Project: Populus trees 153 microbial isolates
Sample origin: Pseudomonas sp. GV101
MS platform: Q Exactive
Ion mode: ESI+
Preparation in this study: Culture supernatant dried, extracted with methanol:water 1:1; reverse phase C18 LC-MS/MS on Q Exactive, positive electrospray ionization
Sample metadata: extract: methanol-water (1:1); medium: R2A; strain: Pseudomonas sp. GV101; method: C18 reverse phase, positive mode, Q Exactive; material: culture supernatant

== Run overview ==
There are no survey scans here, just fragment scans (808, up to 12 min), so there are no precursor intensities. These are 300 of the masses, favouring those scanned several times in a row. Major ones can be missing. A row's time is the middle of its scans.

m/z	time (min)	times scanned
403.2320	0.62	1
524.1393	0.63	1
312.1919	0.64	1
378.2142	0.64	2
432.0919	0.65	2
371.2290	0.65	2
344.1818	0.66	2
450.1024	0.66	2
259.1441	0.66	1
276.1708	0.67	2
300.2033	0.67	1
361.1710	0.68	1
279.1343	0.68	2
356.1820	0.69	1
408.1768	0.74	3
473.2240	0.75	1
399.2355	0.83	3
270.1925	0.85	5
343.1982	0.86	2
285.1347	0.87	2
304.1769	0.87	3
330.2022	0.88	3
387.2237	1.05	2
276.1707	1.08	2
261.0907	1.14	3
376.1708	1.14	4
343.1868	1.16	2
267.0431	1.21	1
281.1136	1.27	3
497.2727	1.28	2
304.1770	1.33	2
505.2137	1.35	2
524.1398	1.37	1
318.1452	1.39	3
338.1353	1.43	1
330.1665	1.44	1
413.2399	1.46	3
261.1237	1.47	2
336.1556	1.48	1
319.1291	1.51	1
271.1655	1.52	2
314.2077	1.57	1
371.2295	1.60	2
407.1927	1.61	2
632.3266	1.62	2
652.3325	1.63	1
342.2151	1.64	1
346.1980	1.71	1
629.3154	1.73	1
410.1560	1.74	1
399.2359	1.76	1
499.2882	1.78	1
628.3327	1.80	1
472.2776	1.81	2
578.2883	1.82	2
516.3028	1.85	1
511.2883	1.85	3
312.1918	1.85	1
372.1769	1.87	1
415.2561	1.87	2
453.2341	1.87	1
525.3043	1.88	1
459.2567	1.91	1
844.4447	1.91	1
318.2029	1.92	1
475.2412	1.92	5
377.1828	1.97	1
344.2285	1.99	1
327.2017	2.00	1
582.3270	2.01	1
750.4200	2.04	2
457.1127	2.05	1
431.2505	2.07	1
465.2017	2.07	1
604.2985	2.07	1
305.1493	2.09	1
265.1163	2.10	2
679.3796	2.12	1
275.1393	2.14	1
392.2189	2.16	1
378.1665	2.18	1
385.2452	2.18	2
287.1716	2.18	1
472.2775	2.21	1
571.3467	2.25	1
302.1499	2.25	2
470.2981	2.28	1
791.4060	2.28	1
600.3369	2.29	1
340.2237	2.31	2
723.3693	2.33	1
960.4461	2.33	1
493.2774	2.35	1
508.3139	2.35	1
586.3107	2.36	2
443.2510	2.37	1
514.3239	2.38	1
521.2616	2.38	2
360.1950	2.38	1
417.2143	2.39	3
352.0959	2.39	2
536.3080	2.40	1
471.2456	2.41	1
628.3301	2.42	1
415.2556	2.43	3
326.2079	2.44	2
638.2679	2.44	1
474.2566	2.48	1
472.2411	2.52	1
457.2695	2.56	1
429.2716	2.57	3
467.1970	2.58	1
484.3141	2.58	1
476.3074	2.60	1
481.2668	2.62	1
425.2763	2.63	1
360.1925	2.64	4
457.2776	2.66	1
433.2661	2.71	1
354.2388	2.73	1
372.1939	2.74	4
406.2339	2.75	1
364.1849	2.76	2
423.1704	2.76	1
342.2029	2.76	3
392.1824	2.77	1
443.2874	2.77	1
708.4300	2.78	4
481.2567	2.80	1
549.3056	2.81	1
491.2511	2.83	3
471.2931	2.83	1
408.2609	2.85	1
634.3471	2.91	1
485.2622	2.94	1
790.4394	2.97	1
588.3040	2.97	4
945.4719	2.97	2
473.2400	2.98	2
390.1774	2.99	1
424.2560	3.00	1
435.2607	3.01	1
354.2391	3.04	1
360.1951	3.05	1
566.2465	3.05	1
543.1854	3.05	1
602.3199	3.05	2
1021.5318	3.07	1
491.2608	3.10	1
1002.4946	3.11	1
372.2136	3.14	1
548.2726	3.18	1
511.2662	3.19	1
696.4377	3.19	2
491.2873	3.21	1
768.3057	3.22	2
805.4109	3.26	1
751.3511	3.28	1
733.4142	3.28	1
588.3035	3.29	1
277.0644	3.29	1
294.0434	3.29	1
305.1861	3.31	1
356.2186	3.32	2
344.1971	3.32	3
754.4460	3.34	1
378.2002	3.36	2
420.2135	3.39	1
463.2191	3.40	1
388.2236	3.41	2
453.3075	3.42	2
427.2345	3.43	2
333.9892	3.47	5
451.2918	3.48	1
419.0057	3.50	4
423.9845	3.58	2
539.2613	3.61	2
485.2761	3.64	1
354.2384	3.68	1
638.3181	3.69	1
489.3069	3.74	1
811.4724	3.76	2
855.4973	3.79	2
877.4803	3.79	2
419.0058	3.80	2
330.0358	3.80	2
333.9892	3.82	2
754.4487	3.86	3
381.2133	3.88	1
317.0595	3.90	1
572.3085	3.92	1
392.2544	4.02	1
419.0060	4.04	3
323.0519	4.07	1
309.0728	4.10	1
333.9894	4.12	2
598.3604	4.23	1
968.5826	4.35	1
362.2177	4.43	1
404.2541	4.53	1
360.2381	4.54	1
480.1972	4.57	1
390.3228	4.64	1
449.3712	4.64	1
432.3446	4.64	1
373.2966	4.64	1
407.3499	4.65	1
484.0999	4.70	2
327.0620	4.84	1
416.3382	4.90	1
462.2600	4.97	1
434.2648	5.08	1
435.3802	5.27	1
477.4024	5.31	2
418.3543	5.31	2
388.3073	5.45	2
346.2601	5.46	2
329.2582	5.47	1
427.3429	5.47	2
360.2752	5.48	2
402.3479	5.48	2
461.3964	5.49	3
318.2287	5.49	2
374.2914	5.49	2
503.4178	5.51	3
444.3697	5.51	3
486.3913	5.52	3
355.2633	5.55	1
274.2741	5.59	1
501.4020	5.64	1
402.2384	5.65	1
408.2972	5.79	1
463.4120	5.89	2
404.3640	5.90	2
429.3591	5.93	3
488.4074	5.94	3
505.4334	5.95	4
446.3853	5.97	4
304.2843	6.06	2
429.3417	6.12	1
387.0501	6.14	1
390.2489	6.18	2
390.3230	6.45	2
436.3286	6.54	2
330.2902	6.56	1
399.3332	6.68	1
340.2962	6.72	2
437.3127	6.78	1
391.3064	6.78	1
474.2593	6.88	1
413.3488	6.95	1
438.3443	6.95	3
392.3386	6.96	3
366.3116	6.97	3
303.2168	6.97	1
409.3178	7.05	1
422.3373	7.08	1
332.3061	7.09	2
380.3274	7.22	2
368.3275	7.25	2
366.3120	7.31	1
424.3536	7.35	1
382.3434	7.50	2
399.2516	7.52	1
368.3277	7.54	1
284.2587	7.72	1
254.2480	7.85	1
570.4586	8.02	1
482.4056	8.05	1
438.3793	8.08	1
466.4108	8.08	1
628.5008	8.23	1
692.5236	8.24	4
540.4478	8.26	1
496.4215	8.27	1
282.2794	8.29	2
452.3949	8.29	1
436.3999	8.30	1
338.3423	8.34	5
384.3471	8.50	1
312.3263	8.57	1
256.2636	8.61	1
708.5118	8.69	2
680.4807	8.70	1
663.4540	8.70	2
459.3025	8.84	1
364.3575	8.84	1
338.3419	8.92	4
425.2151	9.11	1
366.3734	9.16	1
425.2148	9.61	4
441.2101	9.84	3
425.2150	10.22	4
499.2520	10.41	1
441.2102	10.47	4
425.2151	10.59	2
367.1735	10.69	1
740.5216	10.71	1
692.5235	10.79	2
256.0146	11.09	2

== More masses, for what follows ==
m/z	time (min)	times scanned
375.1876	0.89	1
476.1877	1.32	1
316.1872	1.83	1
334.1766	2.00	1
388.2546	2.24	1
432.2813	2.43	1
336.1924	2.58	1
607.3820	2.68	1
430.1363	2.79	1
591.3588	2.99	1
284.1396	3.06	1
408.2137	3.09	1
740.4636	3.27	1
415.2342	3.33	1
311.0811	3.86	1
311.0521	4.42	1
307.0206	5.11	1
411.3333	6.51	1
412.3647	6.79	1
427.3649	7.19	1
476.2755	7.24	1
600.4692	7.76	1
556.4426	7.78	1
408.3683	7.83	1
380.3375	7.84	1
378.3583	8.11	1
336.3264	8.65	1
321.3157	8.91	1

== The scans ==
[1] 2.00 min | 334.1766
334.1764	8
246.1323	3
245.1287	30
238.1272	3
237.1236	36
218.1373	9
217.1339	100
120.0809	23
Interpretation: Tentatively Pro-Phe-Ala, CC(NC(=O)C(Cc1ccccc1)NC(=O)C1CCCN1)C(=O)O or a related isomer (C17H23N3O4, [M+H]+). Confidence 0.52. Class: Polypeptides.
Peak assignments:
  120.0809 C8H10N+
  217.1339 C13H17N2O+
  237.1236 C12H17N2O3+ loss of C5H7NO
  245.1287 C14H17N2O2+ loss of C3H7NO2
  334.1764 C17H24N3O4+ precursor
Chance of each structure for C17H23N3O4 [M+H]+:
  Pro-Phe-Ala, CC(NC(=O)C(Cc1ccccc1)NC(=O)C1CCCN1)C(=O)O (39%)
  not listed (61%)

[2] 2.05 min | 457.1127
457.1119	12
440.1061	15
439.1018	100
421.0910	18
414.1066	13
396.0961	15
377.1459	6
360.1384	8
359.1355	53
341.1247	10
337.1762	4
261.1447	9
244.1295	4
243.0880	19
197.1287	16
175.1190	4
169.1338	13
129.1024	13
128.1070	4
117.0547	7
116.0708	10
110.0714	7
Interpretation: Tentatively flavin mononucleotide, Cc1cc2nc3c(O)nc(=O)nc-3n(CC(O)C(O)C(O)COP(=O)(O)O)c2cc1C or a related isomer (C17H21N4O9P, [M+H]+). Confidence 0.53. Class: Pteridines and derivatives.
Peak assignments:
  110.0714 C5H8N3+
  116.0708 C5H10NO2+
  117.0547 C5H9O3+
  128.1070 C7H14NO+
  129.1024 C6H13N2O+
  169.1338 C9H17N2O+
  197.1287 C10H17N2O2+
  243.0880 C12H11N4O2+
  359.1355 C17H19N4O5+ loss of H3PO4
  377.1459 C17H21N4O6+ loss of HPO3
  396.0961 C16H19N3O7P+ loss of CH3NO2
  414.1066 C16H21N3O8P+ loss of HNCO
  421.0910 C17H18N4O7P+ loss of 2 H2O
  439.1018 C17H20N4O8P+ loss of H2O
  457.1119 C17H22N4O9P+ precursor
Chance of each structure for C17H21N4O9P [M+H]+:
  flavin mononucleotide, Cc1cc2nc3c(O)nc(=O)nc-3n(CC(O)C(O)C(O)COP(=O)(O)O)c2cc1C (38%)
  Cc1cc2nc3c(=O)[nH]c(=O)nc-3n(CC(O)C(OP(=O)(O)O)C(O)CO)c2cc1C (5%)
  Cc1ccc2c(nc3c(=O)[nH]c(=O)nc-3n2CC(O)C(O)C(O)COP(=O)(O)O)c1C (5%)
  not listed (52%)

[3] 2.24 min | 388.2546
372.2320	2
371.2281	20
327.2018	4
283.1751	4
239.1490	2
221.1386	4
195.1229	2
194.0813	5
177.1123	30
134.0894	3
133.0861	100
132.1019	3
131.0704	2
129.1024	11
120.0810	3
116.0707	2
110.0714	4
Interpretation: Likely Octaethylene glycol, OCCOCCOCCOCCOCCOCCOCCOCCO (C16H34O9, [M+NH4]+). Confidence 0.89. Class: Organooxygen compounds.
Peak assignments:
  133.0861 C6H13O3+ from *CCOCCOCCO
  177.1123 C8H17O4+ from *CCOCCOCCOCCO
  194.0813 C10H12NO3+
  283.1751 C12H27O7+ from *OCCOCCOCCOCCOCCOCCO
  327.2018 C14H31O8+ from *OCCOCCOCCOCCOCCOCCOCCO
  371.2281 C16H35O9+ loss of NH3
Chance of each structure for C16H34O9 [M+NH4]+:
  Octaethylene glycol, OCCOCCOCCOCCOCCOCCOCCOCCO (89%)
  not listed (11%)

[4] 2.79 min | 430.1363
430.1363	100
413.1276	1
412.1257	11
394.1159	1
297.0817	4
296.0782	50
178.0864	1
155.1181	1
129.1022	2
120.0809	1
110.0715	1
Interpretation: [M+H]+ of C19H19N5O7; best candidate, uncertain: O=c1[nH]c(=O)c2nc(-c3c[nH]c4ccccc34)c(=O)n(CC(O)C(O)C(O)CO)c2[nH]1. Confidence 0.61. Class: Pteridines and derivatives.
Peak assignments:
  296.0782 C14H10N5O3+
  412.1257 C19H18N5O6+ loss of H2O
  430.1363 C19H20N5O7+ precursor
Chance of each structure for C19H19N5O7 [M+H]+:
  O=c1[nH]c(=O)c2nc(-c3c[nH]c4ccccc34)c(=O)n(CC(O)C(O)C(O)CO)c2[nH]1 (61%)
  not listed (39%)

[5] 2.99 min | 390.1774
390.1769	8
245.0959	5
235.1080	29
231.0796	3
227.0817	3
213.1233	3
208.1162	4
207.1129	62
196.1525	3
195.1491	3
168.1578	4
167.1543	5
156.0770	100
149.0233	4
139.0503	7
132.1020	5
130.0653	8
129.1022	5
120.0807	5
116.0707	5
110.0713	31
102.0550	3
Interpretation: Tentatively NC(CO)C(=O)NC(Cc1ccccc1)C(=O)NC(Cc1cnc[nH]1)C(=O)O or a related isomer (C18H23N5O5, [M+H]+). Confidence 0.51. Class: Polypeptides.
Peak assignments:
  110.0713 C5H8N3+
  116.0707 C5H10NO2+
  120.0807 C8H10N+
  129.1022 C6H13N2O+
  130.0653 C9H8N+
  132.1020 C6H14NO2+
  139.0503 C6H7N2O2+
  149.0233 C8H5O3+
  156.0770 C6H10N3O2+
  167.1543 C10H19N2+
  207.1129 C11H15N2O2+
  235.1080 C12H15N2O3+
  390.1769 C18H24N5O5+ precursor
Chance of each structure for C18H23N5O5 [M+H]+:
  NC(CO)C(=O)NC(Cc1ccccc1)C(=O)NC(Cc1cnc[nH]1)C(=O)O (18%)
  not listed (82%)

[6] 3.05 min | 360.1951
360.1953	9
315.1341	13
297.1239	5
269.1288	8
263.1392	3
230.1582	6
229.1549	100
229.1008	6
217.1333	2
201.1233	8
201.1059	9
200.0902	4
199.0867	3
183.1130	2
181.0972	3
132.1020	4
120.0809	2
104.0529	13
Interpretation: Tentatively Met-Pro-Ile, CCC(C)C(NC(=O)C1CCCN1C(=O)C(N)CCSC)C(=O)O or a related isomer (C16H29N3O4S, [M+H]+). Confidence 0.51.
Peak assignments:
  104.0529 C4H10NS+
  132.1020 C6H14NO2+
  201.1059 C9H17N2OS+
  201.1233 C9H17N2O3+
  229.1008 C10H17N2O2S+
  229.1549 C11H21N2O3+
  360.1953 C16H30N3O4S+ precursor

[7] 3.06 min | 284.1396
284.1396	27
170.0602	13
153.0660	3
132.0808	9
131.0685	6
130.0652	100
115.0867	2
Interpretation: Neutral formula C16H17N3O2 ([M+H]+); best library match cyclo(L-Trp-L-Pro), SMILES O=C1NC(Cc2c[nH]c3ccccc23)C(=O)N2CCCC12. Class: Carboxylic acids and derivatives.
Peak assignments:
  115.0867 C5H11N2O+
  130.0652 C9H8N+ indolylmethyl (quinolinium)
  132.0808 C9H10N+ from *Cc1c[nH]c2ccccc12
  153.0660 C7H9N2O2+ from *C1NC(=O)C2CCCN2C1=O
  170.0602 C11H8NO+
  284.1396 C16H18N3O2+ precursor

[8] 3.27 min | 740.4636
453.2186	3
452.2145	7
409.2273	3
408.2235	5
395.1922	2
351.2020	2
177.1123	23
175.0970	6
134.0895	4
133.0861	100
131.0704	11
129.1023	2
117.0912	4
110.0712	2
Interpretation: Likely HO-PEG16-OH, OCCOCCOCCOCCOCCOCCOCCOCCOCCOCCOCCOCCOCCOCCOCCOCCO or a close isomer (C32H66O17, [M+NH4]+). Confidence 0.74. Class: Organooxygen compounds.
Peak assignments:
  117.0912 C6H13O2+
  131.0704 C6H11O3+
  133.0861 C6H13O3+
  175.0970 C8H15O4+
  177.1123 C8H17O4+
Chance of each structure for C32H66O17 [M+NH4]+:
  HO-PEG16-OH, OCCOCCOCCOCCOCCOCCOCCOCCOCCOCCOCCOCCOCCOCCOCCOCCO (48%)
  CCOC(O)COCCOCCOCCOCCOCCOCCOCCOCCOCCOCCOCCOCCOCCOCCO (3%)
  not listed (49%)

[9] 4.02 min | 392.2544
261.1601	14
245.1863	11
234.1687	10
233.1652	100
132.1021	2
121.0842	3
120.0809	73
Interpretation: Tentatively Phe-Leu-Leu, CC(C)CC(NC(=O)C(CC(C)C)NC(=O)C(N)Cc1ccccc1)C(=O)O or a related isomer (C21H33N3O4, [M+H]+). Confidence 0.53. Class: Polypeptides.
Peak assignments:
  120.0809 C8H10N+
  233.1652 C14H21N2O+
  245.1863 C12H25N2O3+
  261.1601 C15H21N2O2+
Chance of each structure for C21H33N3O4 [M+H]+:
  Phe-Leu-Leu, CC(C)CC(NC(=O)C(CC(C)C)NC(=O)C(N)Cc1ccccc1)C(=O)O (34%)
  Phe-Leu-Ile, CCC(C)C(NC(=O)C(CC(C)C)NC(=O)C(N)Cc1ccccc1)C(=O)O (14%)
  Phe-Ile-Leu, CCC(C)C(NC(=O)C(N)Cc1ccccc1)C(=O)NC(CC(C)C)C(=O)O (8%)
  Phe-Ile-Ile, CCC(C)C(NC(=O)C(NC(=O)C(N)Cc1ccccc1)C(C)CC)C(=O)O (5%)
  not listed (39%)

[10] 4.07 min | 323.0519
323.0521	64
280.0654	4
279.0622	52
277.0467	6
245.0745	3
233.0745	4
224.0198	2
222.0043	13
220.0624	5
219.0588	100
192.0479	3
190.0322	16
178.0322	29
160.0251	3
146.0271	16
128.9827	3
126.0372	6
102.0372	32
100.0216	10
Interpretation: Likely CN1C(C(=O)O)CSC1c1csc(-c2ccccc2O)n1 (C14H14N2O3S2, [M+H]+). Confidence 0.72. Class: Carboxylic acids and derivatives.
Peak assignments:
  100.0216 C4H6NS+
  102.0372 C4H8NS+
  126.0372 C6H8NS+
  146.0271 C5H8NO2S+ from *C1SCC(C(=O)O)N1C
  178.0322 C9H8NOS+ from *c1csc(-c2ccccc2O)n1
  190.0322 C10H8NOS+
  219.0588 C11H11N2OS+
  222.0043 C10H8NOS2+
  233.0745 C12H13N2OS+ loss of C2H2O2S
  277.0467 C13H13N2OS2+ loss of CH2O2
  279.0622 C13H15N2OS2+ loss of CO2
  323.0521 C14H15N2O3S2+ precursor
Chance of each structure for C14H14N2O3S2 [M+H]+:
  CN1C(C(=O)O)CSC1c1csc(-c2ccccc2O)n1 (72%)
  not listed (28%)

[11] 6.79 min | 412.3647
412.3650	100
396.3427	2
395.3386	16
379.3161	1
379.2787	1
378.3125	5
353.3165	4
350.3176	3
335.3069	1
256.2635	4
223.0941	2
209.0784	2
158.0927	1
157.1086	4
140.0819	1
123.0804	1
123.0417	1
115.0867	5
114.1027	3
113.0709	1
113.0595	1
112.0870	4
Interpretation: Tentatively CCCCCCCCCCCCCCCC(=O)NC(CCCN=C(N)N)C(N)=O or a related isomer (C22H45N5O2, [M+H]+). Confidence 0.68. Class: Carboxylic acids and derivatives.
Peak assignments:
  112.0870 C5H10N3+
  113.0595 C6H9O2+
  113.0709 C5H9N2O+
  114.1027 C5H12N3+
  115.0867 C5H11N2O+
  123.0804 C8H11O+
  140.0819 C6H10N3O+
  157.1086 C6H13N4O+
  158.0927 C6H12N3O2+
  256.2635 C16H34NO+
  335.3069 C21H39N2O+ loss of CH7N3O
  350.3176 C21H40N3O+ loss of CH6N2O
  353.3165 C21H41N2O2+ loss of CH5N3
  395.3386 C22H43N4O2+ loss of NH3
  412.3650 C22H46N5O2+ precursor

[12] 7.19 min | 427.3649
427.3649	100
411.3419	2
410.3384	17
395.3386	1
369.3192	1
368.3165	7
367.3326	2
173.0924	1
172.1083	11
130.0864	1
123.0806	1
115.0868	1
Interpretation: Likely CCCCCCCCCCCCCCCC(=O)NC(CCCN=C(N)N)C(=O)OC or a close isomer (C23H46N4O3, [M+H]+). Confidence 0.74. Class: Carboxylic acids and derivatives.
Peak assignments:
  115.0868 C5H11N2O+
  123.0806 C8H11O+
  130.0864 C6H12NO2+
  172.1083 C7H14N3O2+
  173.0924 C7H13N2O3+
  367.3326 C22H43N2O2+ loss of CH4N2O
  368.3165 C22H42NO3+ loss of CH5N3
  395.3386 C22H43N4O2+ loss of CH4O
  410.3384 C23H44N3O3+ loss of NH3
  427.3649 C23H47N4O3+ precursor

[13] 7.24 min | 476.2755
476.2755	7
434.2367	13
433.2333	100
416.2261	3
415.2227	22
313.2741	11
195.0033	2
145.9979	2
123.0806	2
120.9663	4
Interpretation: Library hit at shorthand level: LPE 16:0 | C21H44NO7P | [M+Na]+. Class: lysophosphatidylethanolamine.
Peak assignments:
  145.9979 C2H6NNaO3P+
  195.0033 C3H9NaO6P+
  313.2741 C19H37O3+
  415.2227 C19H37NaO6P+ loss of C2H7NO
  433.2333 C19H39NaO7P+ loss of C2H5N
  476.2755 C21H44NNaO7P+ precursor

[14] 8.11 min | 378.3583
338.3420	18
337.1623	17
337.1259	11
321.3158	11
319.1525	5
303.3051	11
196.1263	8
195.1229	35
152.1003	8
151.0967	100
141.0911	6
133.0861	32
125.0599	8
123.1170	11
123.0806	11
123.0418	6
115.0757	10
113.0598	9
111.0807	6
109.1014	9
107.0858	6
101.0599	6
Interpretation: Tentatively 2-[2-(2-pentadecoxyethoxy)ethoxy]ethanol, CCCCCCCCCCCCCCCOCCOCCOCCO or a related isomer (C21H44O4, [M+NH4]+). Confidence 0.53.
Peak assignments:
  101.0599 C5H9O2+
  107.0858 C8H11+
  109.1014 C8H13+
  111.0807 C7H11O+
  113.0598 C6H9O2+
  115.0757 C6H11O2+
  123.0806 C8H11O+
  123.1170 C9H15+
  141.0911 C8H13O2+
  151.0967 C6H15O4+

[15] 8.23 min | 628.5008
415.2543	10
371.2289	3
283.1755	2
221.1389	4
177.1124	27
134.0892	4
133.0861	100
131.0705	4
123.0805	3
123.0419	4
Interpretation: Tentatively CCCCCCCCCCCCCCOCCOCCOCCOCCOCCOCCOCCOCCOCCO or a related isomer (C32H66O10, [M+NH4]+). Confidence 0.52. Class: Organooxygen compounds.
Peak assignments:
  133.0861 C6H13O3+
  177.1124 C8H17O4+
  221.1389 C10H21O5+
  415.2543 C18H39O10+

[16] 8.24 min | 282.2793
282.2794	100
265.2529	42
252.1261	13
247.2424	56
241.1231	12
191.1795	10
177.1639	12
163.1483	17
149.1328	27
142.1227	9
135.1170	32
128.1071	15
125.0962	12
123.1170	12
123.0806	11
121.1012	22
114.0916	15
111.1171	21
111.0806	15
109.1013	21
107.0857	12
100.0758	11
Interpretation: Tentatively the lipid FA 18:1 amide (C18H35NO, [M+H]+). Confidence 0.51.
Peak assignments:
  100.0758 C5H10NO+
  107.0857 C8H11+
  109.1013 C8H13+
  111.0806 C7H11O+
  111.1171 C8H15+
  114.0916 C6H12NO+
  121.1012 C9H13+
  123.0806 C8H11O+
  123.1170 C9H15+
  125.0962 C8H13O+
  128.1071 C7H14NO+
  135.1170 C10H15+
  142.1227 C8H16NO+
  149.1328 C11H17+
  247.2424 C18H31+ loss of H2O + NH3
  265.2529 C18H33O+ loss of NH3
  282.2794 C18H36NO+ precursor

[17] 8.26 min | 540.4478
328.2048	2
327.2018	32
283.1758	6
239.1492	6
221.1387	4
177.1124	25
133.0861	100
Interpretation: Tentatively CCCCCCCCCCCCCCOCCOCCOCCOCCOCCOCCOCCO or a related isomer (C28H58O8, [M+NH4]+). Confidence 0.51. Class: Organooxygen compounds.
Peak assignments:
  239.1492 C10H23O6+
  283.1758 C12H27O7+
  327.2018 C14H31O8+

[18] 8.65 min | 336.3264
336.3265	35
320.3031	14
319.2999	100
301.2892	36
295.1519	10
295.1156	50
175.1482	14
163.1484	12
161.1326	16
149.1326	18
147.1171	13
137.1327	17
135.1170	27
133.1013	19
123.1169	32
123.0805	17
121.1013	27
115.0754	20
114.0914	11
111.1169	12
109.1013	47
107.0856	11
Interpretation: Probably FA 22:2 amide, C22H41NO, as [M+H]+. Confidence 0.83.
Peak assignments:
  107.0856 C8H11+
  109.1013 C8H13+
  111.1169 C8H15+
  114.0914 C6H12NO+
  121.1013 C9H13+
  123.0805 C8H11O+
  123.1169 C9H15+
  133.1013 C10H13+
  135.1170 C10H15+
  137.1327 C10H17+
  147.1171 C11H15+
  149.1326 C11H17+
  161.1326 C12H17+
  163.1484 C12H19+
  175.1482 C13H19+
  301.2892 C22H37+ loss of H2O + NH3
  319.2999 C22H39O+ loss of NH3
  336.3265 C22H42NO+ precursor

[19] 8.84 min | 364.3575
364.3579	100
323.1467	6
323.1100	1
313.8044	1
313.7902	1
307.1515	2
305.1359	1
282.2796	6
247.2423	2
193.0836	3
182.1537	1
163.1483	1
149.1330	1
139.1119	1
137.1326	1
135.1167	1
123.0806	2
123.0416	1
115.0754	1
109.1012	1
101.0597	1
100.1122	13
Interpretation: Tentatively the lipid FA 18:1 amide of cyclohexylamine (C24H45NO, [M+H]+). Confidence 0.51.
Peak assignments:
  100.1122 C6H14N+
  109.1012 C8H13+
  123.0806 C8H11O+
  135.1167 C10H15+
  137.1326 C10H17+
  139.1119 C9H15O+
  149.1330 C11H17+
  163.1483 C12H19+
  182.1537 C11H20NO+
  247.2423 C18H31+
  282.2796 C18H36NO+ loss of C6H10
  364.3579 C24H46NO+ precursor

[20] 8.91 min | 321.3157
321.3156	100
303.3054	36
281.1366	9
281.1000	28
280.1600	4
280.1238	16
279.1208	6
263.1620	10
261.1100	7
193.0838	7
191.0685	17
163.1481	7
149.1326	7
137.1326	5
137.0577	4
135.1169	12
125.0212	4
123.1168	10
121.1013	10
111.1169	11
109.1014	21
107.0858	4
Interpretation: Tentatively the lipid FA 22:1 (C22H42O2, [M+H-H2O]+). Confidence 0.57.
Peak assignments:
  107.0858 C8H11+
  109.1014 C8H13+
  111.1169 C8H15+
  121.1013 C9H13+
  123.1168 C9H15+
  135.1169 C10H15+
  137.1326 C10H17+
  149.1326 C11H17+
  163.1481 C12H19+
  303.3054 C22H39+ loss of H2O
  321.3156 C22H41O+ precursor

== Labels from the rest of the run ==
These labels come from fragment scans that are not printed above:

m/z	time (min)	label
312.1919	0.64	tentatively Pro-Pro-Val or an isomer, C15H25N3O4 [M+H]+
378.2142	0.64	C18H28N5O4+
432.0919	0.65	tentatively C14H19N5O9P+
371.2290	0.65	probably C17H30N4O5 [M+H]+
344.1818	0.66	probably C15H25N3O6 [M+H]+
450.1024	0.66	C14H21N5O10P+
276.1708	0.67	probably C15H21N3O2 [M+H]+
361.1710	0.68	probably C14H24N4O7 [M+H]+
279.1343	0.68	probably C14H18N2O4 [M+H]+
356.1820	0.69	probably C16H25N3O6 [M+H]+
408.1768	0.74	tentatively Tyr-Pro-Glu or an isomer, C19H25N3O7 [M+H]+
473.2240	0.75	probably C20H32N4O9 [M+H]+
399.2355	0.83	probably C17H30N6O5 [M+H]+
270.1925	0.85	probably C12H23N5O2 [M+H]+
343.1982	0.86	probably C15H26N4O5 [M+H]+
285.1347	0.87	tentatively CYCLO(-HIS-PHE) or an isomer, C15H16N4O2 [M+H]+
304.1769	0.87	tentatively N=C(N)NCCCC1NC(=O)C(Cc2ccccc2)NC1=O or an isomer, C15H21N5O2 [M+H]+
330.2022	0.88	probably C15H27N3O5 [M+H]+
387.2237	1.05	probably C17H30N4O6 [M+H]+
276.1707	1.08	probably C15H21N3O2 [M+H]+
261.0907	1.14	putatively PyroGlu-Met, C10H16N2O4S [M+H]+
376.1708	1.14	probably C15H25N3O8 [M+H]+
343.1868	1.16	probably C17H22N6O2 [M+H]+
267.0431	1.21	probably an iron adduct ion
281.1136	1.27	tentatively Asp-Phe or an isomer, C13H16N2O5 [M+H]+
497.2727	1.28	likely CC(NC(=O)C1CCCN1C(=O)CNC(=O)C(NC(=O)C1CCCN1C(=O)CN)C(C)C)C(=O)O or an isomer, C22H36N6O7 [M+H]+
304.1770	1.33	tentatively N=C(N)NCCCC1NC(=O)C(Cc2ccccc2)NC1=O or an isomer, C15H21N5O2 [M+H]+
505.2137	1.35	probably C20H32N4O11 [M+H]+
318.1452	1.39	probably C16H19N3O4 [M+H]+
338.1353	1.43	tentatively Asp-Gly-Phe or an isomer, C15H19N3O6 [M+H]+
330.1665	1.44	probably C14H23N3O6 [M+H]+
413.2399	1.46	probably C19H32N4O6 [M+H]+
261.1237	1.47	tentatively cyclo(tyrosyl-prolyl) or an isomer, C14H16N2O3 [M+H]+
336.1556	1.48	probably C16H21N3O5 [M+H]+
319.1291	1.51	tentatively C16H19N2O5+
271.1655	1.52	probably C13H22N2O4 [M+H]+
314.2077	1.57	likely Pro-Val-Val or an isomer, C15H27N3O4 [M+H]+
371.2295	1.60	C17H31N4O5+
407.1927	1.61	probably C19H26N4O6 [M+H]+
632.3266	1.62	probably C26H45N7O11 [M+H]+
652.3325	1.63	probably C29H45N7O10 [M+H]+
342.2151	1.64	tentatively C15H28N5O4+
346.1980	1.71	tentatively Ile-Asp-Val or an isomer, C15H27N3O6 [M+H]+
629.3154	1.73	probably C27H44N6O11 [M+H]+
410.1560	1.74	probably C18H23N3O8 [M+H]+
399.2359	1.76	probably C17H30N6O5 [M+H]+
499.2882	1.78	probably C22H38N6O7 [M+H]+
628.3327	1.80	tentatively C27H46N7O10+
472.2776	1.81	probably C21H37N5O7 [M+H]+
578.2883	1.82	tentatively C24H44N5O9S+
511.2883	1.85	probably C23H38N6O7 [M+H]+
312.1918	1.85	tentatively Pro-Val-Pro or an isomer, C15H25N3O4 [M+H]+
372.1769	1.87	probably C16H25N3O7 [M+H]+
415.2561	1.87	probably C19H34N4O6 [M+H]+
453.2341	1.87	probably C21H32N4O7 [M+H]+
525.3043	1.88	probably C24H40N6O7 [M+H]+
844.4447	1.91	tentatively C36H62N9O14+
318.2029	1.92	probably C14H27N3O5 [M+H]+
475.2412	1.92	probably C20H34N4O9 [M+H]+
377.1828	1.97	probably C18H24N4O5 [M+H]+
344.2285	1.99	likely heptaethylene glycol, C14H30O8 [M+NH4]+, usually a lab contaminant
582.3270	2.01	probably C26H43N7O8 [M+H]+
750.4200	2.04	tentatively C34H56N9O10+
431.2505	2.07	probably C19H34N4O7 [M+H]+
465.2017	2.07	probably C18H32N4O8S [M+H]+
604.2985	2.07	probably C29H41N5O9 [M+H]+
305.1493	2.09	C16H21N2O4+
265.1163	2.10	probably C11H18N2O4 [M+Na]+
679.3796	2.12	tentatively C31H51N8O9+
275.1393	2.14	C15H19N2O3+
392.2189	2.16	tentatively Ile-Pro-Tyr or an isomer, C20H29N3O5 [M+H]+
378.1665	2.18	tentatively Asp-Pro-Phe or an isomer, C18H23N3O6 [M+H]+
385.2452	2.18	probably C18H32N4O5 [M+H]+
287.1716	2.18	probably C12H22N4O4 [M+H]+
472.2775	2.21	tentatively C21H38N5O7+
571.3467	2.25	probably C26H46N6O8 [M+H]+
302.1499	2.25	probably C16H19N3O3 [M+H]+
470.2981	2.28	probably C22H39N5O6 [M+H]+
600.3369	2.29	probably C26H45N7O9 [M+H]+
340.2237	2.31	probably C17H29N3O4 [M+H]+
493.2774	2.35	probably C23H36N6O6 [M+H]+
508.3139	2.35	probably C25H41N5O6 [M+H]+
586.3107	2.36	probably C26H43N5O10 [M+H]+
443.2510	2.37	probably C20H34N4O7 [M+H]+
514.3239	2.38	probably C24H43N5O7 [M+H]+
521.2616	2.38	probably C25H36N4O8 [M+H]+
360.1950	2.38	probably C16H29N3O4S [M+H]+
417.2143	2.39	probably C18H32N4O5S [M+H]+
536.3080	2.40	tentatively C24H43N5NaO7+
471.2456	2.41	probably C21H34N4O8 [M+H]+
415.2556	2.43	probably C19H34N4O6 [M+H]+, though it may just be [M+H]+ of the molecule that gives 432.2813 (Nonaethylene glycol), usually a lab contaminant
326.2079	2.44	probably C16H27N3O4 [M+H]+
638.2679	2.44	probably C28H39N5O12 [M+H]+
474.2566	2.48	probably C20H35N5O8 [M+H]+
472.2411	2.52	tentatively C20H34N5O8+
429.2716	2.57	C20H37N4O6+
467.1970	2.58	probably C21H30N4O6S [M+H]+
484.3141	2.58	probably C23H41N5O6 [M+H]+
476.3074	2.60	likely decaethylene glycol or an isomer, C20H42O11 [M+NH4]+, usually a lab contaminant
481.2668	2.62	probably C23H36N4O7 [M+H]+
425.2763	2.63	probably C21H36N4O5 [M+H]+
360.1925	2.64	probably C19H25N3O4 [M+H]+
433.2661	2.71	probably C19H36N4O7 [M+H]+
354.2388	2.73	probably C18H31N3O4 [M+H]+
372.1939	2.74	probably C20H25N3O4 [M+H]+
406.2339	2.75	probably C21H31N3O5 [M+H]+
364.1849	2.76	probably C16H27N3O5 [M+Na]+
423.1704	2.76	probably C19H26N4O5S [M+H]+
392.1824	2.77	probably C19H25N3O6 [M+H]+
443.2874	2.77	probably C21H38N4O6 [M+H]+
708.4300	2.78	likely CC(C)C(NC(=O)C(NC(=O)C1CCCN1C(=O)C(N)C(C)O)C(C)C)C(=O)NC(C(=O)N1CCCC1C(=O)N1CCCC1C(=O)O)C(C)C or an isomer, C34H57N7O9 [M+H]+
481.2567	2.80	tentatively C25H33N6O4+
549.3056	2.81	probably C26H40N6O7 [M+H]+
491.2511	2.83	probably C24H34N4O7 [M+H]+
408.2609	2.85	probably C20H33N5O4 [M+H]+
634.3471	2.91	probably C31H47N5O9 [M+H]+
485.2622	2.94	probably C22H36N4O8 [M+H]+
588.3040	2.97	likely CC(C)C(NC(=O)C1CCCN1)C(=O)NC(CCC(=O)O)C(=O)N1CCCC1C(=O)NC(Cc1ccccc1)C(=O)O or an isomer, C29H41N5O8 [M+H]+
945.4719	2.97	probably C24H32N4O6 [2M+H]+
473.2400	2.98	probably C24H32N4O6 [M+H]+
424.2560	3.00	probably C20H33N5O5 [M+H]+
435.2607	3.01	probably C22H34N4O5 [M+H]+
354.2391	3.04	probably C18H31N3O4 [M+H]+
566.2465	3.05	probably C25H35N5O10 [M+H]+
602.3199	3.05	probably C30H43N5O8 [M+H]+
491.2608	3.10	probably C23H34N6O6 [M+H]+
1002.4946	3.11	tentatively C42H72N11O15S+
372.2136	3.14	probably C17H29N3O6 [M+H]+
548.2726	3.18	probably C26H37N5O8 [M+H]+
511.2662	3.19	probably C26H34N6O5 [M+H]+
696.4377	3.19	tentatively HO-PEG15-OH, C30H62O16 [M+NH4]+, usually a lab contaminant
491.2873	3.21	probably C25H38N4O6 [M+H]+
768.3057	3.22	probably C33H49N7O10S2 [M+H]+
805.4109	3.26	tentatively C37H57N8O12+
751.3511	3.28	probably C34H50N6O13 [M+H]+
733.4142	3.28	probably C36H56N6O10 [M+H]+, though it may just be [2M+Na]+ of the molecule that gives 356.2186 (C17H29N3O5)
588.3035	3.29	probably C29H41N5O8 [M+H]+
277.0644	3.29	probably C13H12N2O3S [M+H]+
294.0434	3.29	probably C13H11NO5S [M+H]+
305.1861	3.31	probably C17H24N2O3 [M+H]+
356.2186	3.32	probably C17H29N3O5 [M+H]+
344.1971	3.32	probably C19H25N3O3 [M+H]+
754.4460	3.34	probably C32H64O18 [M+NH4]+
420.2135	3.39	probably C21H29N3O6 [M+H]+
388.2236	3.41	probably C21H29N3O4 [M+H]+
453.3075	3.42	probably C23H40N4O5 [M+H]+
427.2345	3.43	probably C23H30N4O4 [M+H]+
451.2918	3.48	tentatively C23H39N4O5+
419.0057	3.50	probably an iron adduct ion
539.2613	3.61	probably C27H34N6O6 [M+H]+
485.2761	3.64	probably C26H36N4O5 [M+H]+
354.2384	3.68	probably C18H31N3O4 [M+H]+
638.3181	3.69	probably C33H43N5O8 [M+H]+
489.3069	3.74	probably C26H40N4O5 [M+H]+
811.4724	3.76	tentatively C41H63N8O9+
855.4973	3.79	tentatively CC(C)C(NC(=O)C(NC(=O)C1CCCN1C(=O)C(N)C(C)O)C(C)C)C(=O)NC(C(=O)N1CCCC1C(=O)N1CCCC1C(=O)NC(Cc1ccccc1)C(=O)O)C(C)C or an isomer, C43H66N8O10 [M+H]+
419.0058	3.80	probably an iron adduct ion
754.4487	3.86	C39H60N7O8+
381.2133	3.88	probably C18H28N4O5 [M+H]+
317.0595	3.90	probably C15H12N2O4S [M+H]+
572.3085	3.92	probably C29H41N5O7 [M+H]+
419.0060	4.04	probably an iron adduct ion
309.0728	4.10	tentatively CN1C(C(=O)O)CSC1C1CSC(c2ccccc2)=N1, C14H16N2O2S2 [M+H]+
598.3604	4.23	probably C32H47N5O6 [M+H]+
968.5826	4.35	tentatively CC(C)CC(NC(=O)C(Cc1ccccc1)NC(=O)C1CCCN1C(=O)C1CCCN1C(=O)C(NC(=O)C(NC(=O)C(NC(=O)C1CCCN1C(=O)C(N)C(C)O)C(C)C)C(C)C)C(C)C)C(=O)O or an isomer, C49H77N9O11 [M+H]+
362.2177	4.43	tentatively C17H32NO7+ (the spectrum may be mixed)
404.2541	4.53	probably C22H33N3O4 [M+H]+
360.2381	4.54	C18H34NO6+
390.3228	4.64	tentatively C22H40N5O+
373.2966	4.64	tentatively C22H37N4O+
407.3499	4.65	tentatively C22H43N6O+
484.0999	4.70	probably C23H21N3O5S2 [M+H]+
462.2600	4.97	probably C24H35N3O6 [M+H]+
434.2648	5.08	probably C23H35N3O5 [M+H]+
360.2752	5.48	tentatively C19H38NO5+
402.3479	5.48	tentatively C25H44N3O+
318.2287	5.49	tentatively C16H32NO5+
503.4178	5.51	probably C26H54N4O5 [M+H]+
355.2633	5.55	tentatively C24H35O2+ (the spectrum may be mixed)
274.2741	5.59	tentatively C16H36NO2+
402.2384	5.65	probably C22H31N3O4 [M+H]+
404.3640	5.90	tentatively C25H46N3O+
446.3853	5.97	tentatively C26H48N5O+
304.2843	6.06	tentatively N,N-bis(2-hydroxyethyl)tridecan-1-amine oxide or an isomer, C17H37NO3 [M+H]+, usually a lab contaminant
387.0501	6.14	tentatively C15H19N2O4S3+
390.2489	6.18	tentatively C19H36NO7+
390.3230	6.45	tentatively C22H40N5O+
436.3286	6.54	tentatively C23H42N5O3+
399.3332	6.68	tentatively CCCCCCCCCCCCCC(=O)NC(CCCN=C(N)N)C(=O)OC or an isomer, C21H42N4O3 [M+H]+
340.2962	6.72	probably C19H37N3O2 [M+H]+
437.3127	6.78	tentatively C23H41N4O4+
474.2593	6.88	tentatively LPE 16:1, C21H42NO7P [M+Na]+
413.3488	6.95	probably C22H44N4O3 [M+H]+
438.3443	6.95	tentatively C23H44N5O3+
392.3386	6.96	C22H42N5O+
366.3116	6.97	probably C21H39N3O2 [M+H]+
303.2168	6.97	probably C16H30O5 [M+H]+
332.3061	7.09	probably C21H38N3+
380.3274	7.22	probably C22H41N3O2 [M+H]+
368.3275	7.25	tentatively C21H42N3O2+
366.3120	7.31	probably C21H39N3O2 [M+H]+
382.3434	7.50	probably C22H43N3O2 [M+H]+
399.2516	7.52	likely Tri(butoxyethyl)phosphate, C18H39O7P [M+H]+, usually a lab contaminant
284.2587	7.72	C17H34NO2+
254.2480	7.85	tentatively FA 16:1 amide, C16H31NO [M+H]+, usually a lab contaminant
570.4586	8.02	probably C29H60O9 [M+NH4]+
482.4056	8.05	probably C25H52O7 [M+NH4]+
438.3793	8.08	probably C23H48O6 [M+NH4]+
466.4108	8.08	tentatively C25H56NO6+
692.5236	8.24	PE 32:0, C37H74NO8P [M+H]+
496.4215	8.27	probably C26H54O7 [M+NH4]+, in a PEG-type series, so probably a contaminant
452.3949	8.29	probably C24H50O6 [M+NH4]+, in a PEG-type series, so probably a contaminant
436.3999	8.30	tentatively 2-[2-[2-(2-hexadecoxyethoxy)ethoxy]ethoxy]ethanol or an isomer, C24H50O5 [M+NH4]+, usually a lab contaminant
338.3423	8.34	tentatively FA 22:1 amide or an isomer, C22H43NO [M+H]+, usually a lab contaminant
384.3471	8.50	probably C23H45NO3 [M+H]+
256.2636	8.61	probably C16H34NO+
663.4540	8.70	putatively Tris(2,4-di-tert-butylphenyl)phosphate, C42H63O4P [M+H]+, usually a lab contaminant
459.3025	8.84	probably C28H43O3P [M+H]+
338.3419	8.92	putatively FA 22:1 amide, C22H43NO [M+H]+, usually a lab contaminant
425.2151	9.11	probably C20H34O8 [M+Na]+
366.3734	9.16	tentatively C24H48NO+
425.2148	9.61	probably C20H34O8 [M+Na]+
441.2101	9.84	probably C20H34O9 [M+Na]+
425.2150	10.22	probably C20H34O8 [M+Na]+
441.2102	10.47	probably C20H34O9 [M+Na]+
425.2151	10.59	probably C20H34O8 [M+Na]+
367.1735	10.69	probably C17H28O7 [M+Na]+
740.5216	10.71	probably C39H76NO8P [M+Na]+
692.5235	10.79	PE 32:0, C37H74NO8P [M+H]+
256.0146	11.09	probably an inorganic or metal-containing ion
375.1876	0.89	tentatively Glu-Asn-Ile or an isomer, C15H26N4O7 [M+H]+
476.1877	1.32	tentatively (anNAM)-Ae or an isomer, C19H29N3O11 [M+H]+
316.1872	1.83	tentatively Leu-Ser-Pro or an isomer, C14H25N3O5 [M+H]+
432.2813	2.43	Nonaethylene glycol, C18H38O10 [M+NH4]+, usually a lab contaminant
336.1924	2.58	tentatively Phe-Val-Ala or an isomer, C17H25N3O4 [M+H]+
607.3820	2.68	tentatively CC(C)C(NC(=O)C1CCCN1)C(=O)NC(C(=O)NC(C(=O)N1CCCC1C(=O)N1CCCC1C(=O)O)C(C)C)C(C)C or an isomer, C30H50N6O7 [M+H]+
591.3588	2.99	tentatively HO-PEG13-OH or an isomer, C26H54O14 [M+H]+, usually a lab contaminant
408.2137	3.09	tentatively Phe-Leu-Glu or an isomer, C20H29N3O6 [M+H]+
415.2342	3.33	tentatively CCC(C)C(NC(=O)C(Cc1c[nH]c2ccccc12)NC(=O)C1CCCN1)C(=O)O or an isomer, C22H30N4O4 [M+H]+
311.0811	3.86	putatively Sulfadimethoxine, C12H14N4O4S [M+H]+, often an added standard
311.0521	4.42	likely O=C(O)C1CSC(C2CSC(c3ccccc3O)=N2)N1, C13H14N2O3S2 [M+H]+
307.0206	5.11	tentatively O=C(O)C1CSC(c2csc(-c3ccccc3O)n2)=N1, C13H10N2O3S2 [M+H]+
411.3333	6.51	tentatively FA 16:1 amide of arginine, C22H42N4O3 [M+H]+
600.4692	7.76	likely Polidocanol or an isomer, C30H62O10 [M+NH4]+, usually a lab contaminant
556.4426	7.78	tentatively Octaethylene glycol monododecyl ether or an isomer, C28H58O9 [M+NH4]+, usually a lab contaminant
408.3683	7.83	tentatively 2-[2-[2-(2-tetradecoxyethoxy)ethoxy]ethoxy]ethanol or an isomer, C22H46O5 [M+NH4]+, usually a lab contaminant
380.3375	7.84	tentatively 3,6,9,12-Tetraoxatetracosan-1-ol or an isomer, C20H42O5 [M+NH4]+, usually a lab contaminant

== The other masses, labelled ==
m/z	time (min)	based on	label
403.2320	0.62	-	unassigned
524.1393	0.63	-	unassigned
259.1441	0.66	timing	probably [M+H-NH3]+ of the molecule that gives 276.1708 (C15H21N3O2)
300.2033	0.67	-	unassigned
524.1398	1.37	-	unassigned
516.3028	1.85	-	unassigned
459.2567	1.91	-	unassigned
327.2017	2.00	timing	probably [M+H]+ of the molecule that gives 344.2285 (likely heptaethylene glycol), usually a lab contaminant
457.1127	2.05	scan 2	tentatively flavin mononucleotide or an isomer, C17H21N4O9P [M+H]+
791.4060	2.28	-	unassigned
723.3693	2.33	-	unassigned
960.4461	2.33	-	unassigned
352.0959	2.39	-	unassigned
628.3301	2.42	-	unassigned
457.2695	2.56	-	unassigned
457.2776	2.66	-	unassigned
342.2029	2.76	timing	probably [M+H]+ of the molecule that gives 364.1849 (C16H27N3O5)
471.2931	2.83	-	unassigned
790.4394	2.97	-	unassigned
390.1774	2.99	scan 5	tentatively NC(CO)C(=O)NC(Cc1ccccc1)C(=O)NC(Cc1cnc[nH]1)C(=O)O or an isomer, C18H23N5O5 [M+H]+
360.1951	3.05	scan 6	tentatively Met-Pro-Ile or an isomer, C16H29N3O4S [M+H]+
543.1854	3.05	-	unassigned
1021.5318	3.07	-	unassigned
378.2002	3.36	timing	probably [M+Na]+ of the molecule that gives 356.2186 (C17H29N3O5)
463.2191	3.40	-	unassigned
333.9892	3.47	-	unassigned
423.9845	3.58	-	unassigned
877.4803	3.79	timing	probably [M+Na]+ of the molecule that gives 855.4973 (C43H66N8O10)
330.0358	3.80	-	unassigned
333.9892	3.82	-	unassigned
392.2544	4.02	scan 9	tentatively Phe-Leu-Leu or an isomer, C21H33N3O4 [M+H]+
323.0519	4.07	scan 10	likely CN1C(C(=O)O)CSC1c1csc(-c2ccccc2O)n1, C14H14N2O3S2 [M+H]+
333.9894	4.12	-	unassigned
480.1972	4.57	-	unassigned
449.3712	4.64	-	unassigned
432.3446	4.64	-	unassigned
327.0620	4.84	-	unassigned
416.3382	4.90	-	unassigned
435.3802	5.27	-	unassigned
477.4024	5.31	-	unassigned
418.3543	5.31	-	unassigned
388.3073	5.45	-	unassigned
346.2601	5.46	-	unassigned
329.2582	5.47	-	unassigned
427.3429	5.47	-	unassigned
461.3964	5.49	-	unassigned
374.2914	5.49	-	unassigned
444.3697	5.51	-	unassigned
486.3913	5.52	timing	probably [M+H-NH3]+ of the molecule that gives 503.4178 (C26H54N4O5)
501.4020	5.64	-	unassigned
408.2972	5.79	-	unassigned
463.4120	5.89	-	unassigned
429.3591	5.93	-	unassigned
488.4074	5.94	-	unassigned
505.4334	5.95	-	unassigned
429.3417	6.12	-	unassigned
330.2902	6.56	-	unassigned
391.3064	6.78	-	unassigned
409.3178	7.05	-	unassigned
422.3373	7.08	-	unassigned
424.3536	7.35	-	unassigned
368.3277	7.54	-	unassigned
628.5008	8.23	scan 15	tentatively CCCCCCCCCCCCCCOCCOCCOCCOCCOCCOCCOCCOCCOCCO or an isomer, C32H66O10 [M+NH4]+, usually a lab contaminant
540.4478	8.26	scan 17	tentatively CCCCCCCCCCCCCCOCCOCCOCCOCCOCCOCCOCCO or an isomer, C28H58O8 [M+NH4]+, usually a lab contaminant
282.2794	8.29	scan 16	tentatively FA 18:1 amide, C18H35NO [M+H]+, usually a lab contaminant
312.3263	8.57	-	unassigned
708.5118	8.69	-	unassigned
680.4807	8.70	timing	probably [M+NH4]+ of the molecule that gives 663.4540 (putatively Tris(2,4-di-tert-butylphenyl)phosphate), usually a lab contaminant
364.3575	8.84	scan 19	tentatively FA 18:1 amide of cyclohexylamine, C24H45NO [M+H]+, usually a lab contaminant
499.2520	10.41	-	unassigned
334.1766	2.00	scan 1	tentatively Pro-Phe-Ala or an isomer, C17H23N3O4 [M+H]+
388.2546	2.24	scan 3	likely Octaethylene glycol, C16H34O9 [M+NH4]+, usually a lab contaminant
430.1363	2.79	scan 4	tentatively O=c1[nH]c(=O)c2nc(-c3c[nH]c4ccccc34)c(=O)n(CC(O)C(O)C(O)CO)c2[nH]1, C19H19N5O7 [M+H]+
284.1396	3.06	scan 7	putatively cyclo(L-Trp-L-Pro), C16H17N3O2 [M+H]+
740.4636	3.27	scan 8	likely HO-PEG16-OH or an isomer, C32H66O17 [M+NH4]+, usually a lab contaminant
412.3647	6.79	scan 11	tentatively CCCCCCCCCCCCCCCC(=O)NC(CCCN=C(N)N)C(N)=O or an isomer, C22H45N5O2 [M+H]+
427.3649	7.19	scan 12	likely CCCCCCCCCCCCCCCC(=O)NC(CCCN=C(N)N)C(=O)OC or an isomer, C23H46N4O3 [M+H]+
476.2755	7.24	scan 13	putatively LPE 16:0, C21H44NO7P [M+Na]+
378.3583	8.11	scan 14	tentatively 2-[2-(2-pentadecoxyethoxy)ethoxy]ethanol or an isomer, C21H44O4 [M+NH4]+, usually a lab contaminant
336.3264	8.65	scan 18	likely FA 22:2 amide, C22H41NO [M+H]+, usually a lab contaminant
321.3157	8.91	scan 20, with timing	tentatively FA 22:1, C22H42O2 [M+H-H2O]+, though it may just be [M+H-NH3]+ of the molecule that gives 338.3419 (putatively FA 22:1 amide), usually a lab contaminant

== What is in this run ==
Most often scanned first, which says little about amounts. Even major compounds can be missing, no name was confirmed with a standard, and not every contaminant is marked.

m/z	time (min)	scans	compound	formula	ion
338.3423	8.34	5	tentatively FA 22:1 amide or an isomer, usually a lab contaminant	C22H43NO	[M+H]+
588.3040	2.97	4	likely CC(C)C(NC(=O)C1CCCN1)C(=O)NC(CCC(=O)O)C(=O)N1CCCC1C(=O)NC(Cc1ccccc1)C(=O)O or an isomer	C29H41N5O8	[M+H]+
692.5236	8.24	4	PE 32:0	C37H74NO8P	[M+H]+
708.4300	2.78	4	likely CC(C)C(NC(=O)C(NC(=O)C1CCCN1C(=O)C(N)C(C)O)C(C)C)C(=O)NC(C(=O)N1CCCC1C(=O)N1CCCC1C(=O)O)C(C)C or an isomer	C34H57N7O9	[M+H]+
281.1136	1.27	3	tentatively Asp-Phe or an isomer	C13H16N2O5	[M+H]+
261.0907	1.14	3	putatively PyroGlu-Met	C10H16N2O4S	[M+H]+
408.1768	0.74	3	tentatively Tyr-Pro-Glu or an isomer	C19H25N3O7	[M+H]+
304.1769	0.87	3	tentatively N=C(N)NCCCC1NC(=O)C(Cc2ccccc2)NC1=O or an isomer	C15H21N5O2	[M+H]+
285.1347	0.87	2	tentatively CYCLO(-HIS-PHE) or an isomer	C15H16N4O2	[M+H]+
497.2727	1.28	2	likely CC(NC(=O)C1CCCN1C(=O)CNC(=O)C(NC(=O)C1CCCN1C(=O)CN)C(C)C)C(=O)O or an isomer	C22H36N6O7	[M+H]+
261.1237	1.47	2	tentatively cyclo(tyrosyl-prolyl) or an isomer	C14H16N2O3	[M+H]+
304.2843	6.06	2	tentatively N,N-bis(2-hydroxyethyl)tridecan-1-amine oxide or an isomer, usually a lab contaminant	C17H37NO3	[M+H]+
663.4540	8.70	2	putatively Tris(2,4-di-tert-butylphenyl)phosphate, usually a lab contaminant	C42H63O4P	[M+H]+
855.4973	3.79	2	tentatively CC(C)C(NC(=O)C(NC(=O)C1CCCN1C(=O)C(N)C(C)O)C(C)C)C(=O)NC(C(=O)N1CCCC1C(=O)N1CCCC1C(=O)NC(Cc1ccccc1)C(=O)O)C(C)C or an isomer	C43H66N8O10	[M+H]+
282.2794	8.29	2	tentatively FA 18:1 amide, usually a lab contaminant	C18H35NO	[M+H]+
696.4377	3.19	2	tentatively HO-PEG15-OH, usually a lab contaminant	C30H62O16	[M+NH4]+
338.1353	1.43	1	tentatively Asp-Gly-Phe or an isomer	C15H19N3O6	[M+H]+
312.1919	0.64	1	tentatively Pro-Pro-Val or an isomer	C15H25N3O4	[M+H]+
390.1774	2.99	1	tentatively NC(CO)C(=O)NC(Cc1ccccc1)C(=O)NC(Cc1cnc[nH]1)C(=O)O or an isomer	C18H23N5O5	[M+H]+
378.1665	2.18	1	tentatively Asp-Pro-Phe or an isomer	C18H23N3O6	[M+H]+
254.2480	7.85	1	tentatively FA 16:1 amide, usually a lab contaminant	C16H31NO	[M+H]+
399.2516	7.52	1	likely Tri(butoxyethyl)phosphate, usually a lab contaminant	C18H39O7P	[M+H]+
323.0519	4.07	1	likely CN1C(C(=O)O)CSC1c1csc(-c2ccccc2O)n1	C14H14N2O3S2	[M+H]+
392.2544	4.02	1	tentatively Phe-Leu-Leu or an isomer	C21H33N3O4	[M+H]+
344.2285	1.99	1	likely heptaethylene glycol, usually a lab contaminant	C14H30O8	[M+NH4]+
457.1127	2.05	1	tentatively flavin mononucleotide or an isomer	C17H21N4O9P	[M+H]+
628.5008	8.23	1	tentatively CCCCCCCCCCCCCCOCCOCCOCCOCCOCCOCCOCCOCCOCCO or an isomer, usually a lab contaminant	C32H66O10	[M+NH4]+
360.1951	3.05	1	tentatively Met-Pro-Ile or an isomer	C16H29N3O4S	[M+H]+
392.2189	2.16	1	tentatively Ile-Pro-Tyr or an isomer	C20H29N3O5	[M+H]+
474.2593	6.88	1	tentatively LPE 16:1	C21H42NO7P	[M+Na]+
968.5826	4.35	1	tentatively CC(C)CC(NC(=O)C(Cc1ccccc1)NC(=O)C1CCCN1C(=O)C1CCCN1C(=O)C(NC(=O)C(NC(=O)C(NC(=O)C1CCCN1C(=O)C(N)C(C)O)C(C)C)C(C)C)C(C)C)C(=O)O or an isomer	C49H77N9O11	[M+H]+
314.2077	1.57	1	likely Pro-Val-Val or an isomer	C15H27N3O4	[M+H]+
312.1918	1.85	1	tentatively Pro-Val-Pro or an isomer	C15H25N3O4	[M+H]+
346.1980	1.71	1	tentatively Ile-Asp-Val or an isomer	C15H27N3O6	[M+H]+
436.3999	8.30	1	tentatively 2-[2-[2-(2-hexadecoxyethoxy)ethoxy]ethoxy]ethanol or an isomer, usually a lab contaminant	C24H50O5	[M+NH4]+
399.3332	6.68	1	tentatively CCCCCCCCCCCCCC(=O)NC(CCCN=C(N)N)C(=O)OC or an isomer	C21H42N4O3	[M+H]+
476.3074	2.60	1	likely decaethylene glycol or an isomer, usually a lab contaminant	C20H42O11	[M+NH4]+
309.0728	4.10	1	tentatively CN1C(C(=O)O)CSC1C1CSC(c2ccccc2)=N1	C14H16N2O2S2	[M+H]+
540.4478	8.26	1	tentatively CCCCCCCCCCCCCCOCCOCCOCCOCCOCCOCCOCCO or an isomer, usually a lab contaminant	C28H58O8	[M+NH4]+
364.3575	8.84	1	tentatively FA 18:1 amide of cyclohexylamine, usually a lab contaminant	C24H45NO	[M+H]+
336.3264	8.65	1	likely FA 22:2 amide, usually a lab contaminant	C22H41NO	[M+H]+
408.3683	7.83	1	tentatively 2-[2-[2-(2-tetradecoxyethoxy)ethoxy]ethoxy]ethanol or an isomer, usually a lab contaminant	C22H46O5	[M+NH4]+
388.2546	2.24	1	likely Octaethylene glycol, usually a lab contaminant	C16H34O9	[M+NH4]+
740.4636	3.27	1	likely HO-PEG16-OH or an isomer, usually a lab contaminant	C32H66O17	[M+NH4]+
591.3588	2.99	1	tentatively HO-PEG13-OH or an isomer, usually a lab contaminant	C26H54O14	[M+H]+
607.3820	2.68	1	tentatively CC(C)C(NC(=O)C1CCCN1)C(=O)NC(C(=O)NC(C(=O)N1CCCC1C(=O)N1CCCC1C(=O)O)C(C)C)C(C)C or an isomer	C30H50N6O7	[M+H]+
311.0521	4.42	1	likely O=C(O)C1CSC(C2CSC(c3ccccc3O)=N2)N1	C13H14N2O3S2	[M+H]+
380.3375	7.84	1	tentatively 3,6,9,12-Tetraoxatetracosan-1-ol or an isomer, usually a lab contaminant	C20H42O5	[M+NH4]+
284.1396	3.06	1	putatively cyclo(L-Trp-L-Pro)	C16H17N3O2	[M+H]+
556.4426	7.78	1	tentatively Octaethylene glycol monododecyl ether or an isomer, usually a lab contaminant	C28H58O9	[M+NH4]+
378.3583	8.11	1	tentatively 2-[2-(2-pentadecoxyethoxy)ethoxy]ethanol or an isomer, usually a lab contaminant	C21H44O4	[M+NH4]+
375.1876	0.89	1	tentatively Glu-Asn-Ile or an isomer	C15H26N4O7	[M+H]+
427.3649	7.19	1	likely CCCCCCCCCCCCCCCC(=O)NC(CCCN=C(N)N)C(=O)OC or an isomer	C23H46N4O3	[M+H]+
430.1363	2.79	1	tentatively O=c1[nH]c(=O)c2nc(-c3c[nH]c4ccccc34)c(=O)n(CC(O)C(O)C(O)CO)c2[nH]1	C19H19N5O7	[M+H]+
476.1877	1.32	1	tentatively (anNAM)-Ae or an isomer	C19H29N3O11	[M+H]+
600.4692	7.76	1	likely Polidocanol or an isomer, usually a lab contaminant	C30H62O10	[M+NH4]+
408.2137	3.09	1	tentatively Phe-Leu-Glu or an isomer	C20H29N3O6	[M+H]+
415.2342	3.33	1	tentatively CCC(C)C(NC(=O)C(Cc1c[nH]c2ccccc12)NC(=O)C1CCCN1)C(=O)O or an isomer	C22H30N4O4	[M+H]+
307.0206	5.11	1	tentatively O=C(O)C1CSC(c2csc(-c3ccccc3O)n2)=N1	C13H10N2O3S2	[M+H]+
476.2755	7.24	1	putatively LPE 16:0	C21H44NO7P	[M+Na]+
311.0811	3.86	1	putatively Sulfadimethoxine, often an added standard	C12H14N4O4S	[M+H]+
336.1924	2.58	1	tentatively Phe-Val-Ala or an isomer	C17H25N3O4	[M+H]+
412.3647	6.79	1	tentatively CCCCCCCCCCCCCCCC(=O)NC(CCCN=C(N)N)C(N)=O or an isomer	C22H45N5O2	[M+H]+
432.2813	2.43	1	Nonaethylene glycol, usually a lab contaminant	C18H38O10	[M+NH4]+
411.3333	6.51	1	tentatively FA 16:1 amide of arginine	C22H42N4O3	[M+H]+
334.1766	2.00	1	tentatively Pro-Phe-Ala or an isomer	C17H23N3O4	[M+H]+
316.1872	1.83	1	tentatively Leu-Ser-Pro or an isomer	C14H25N3O5	[M+H]+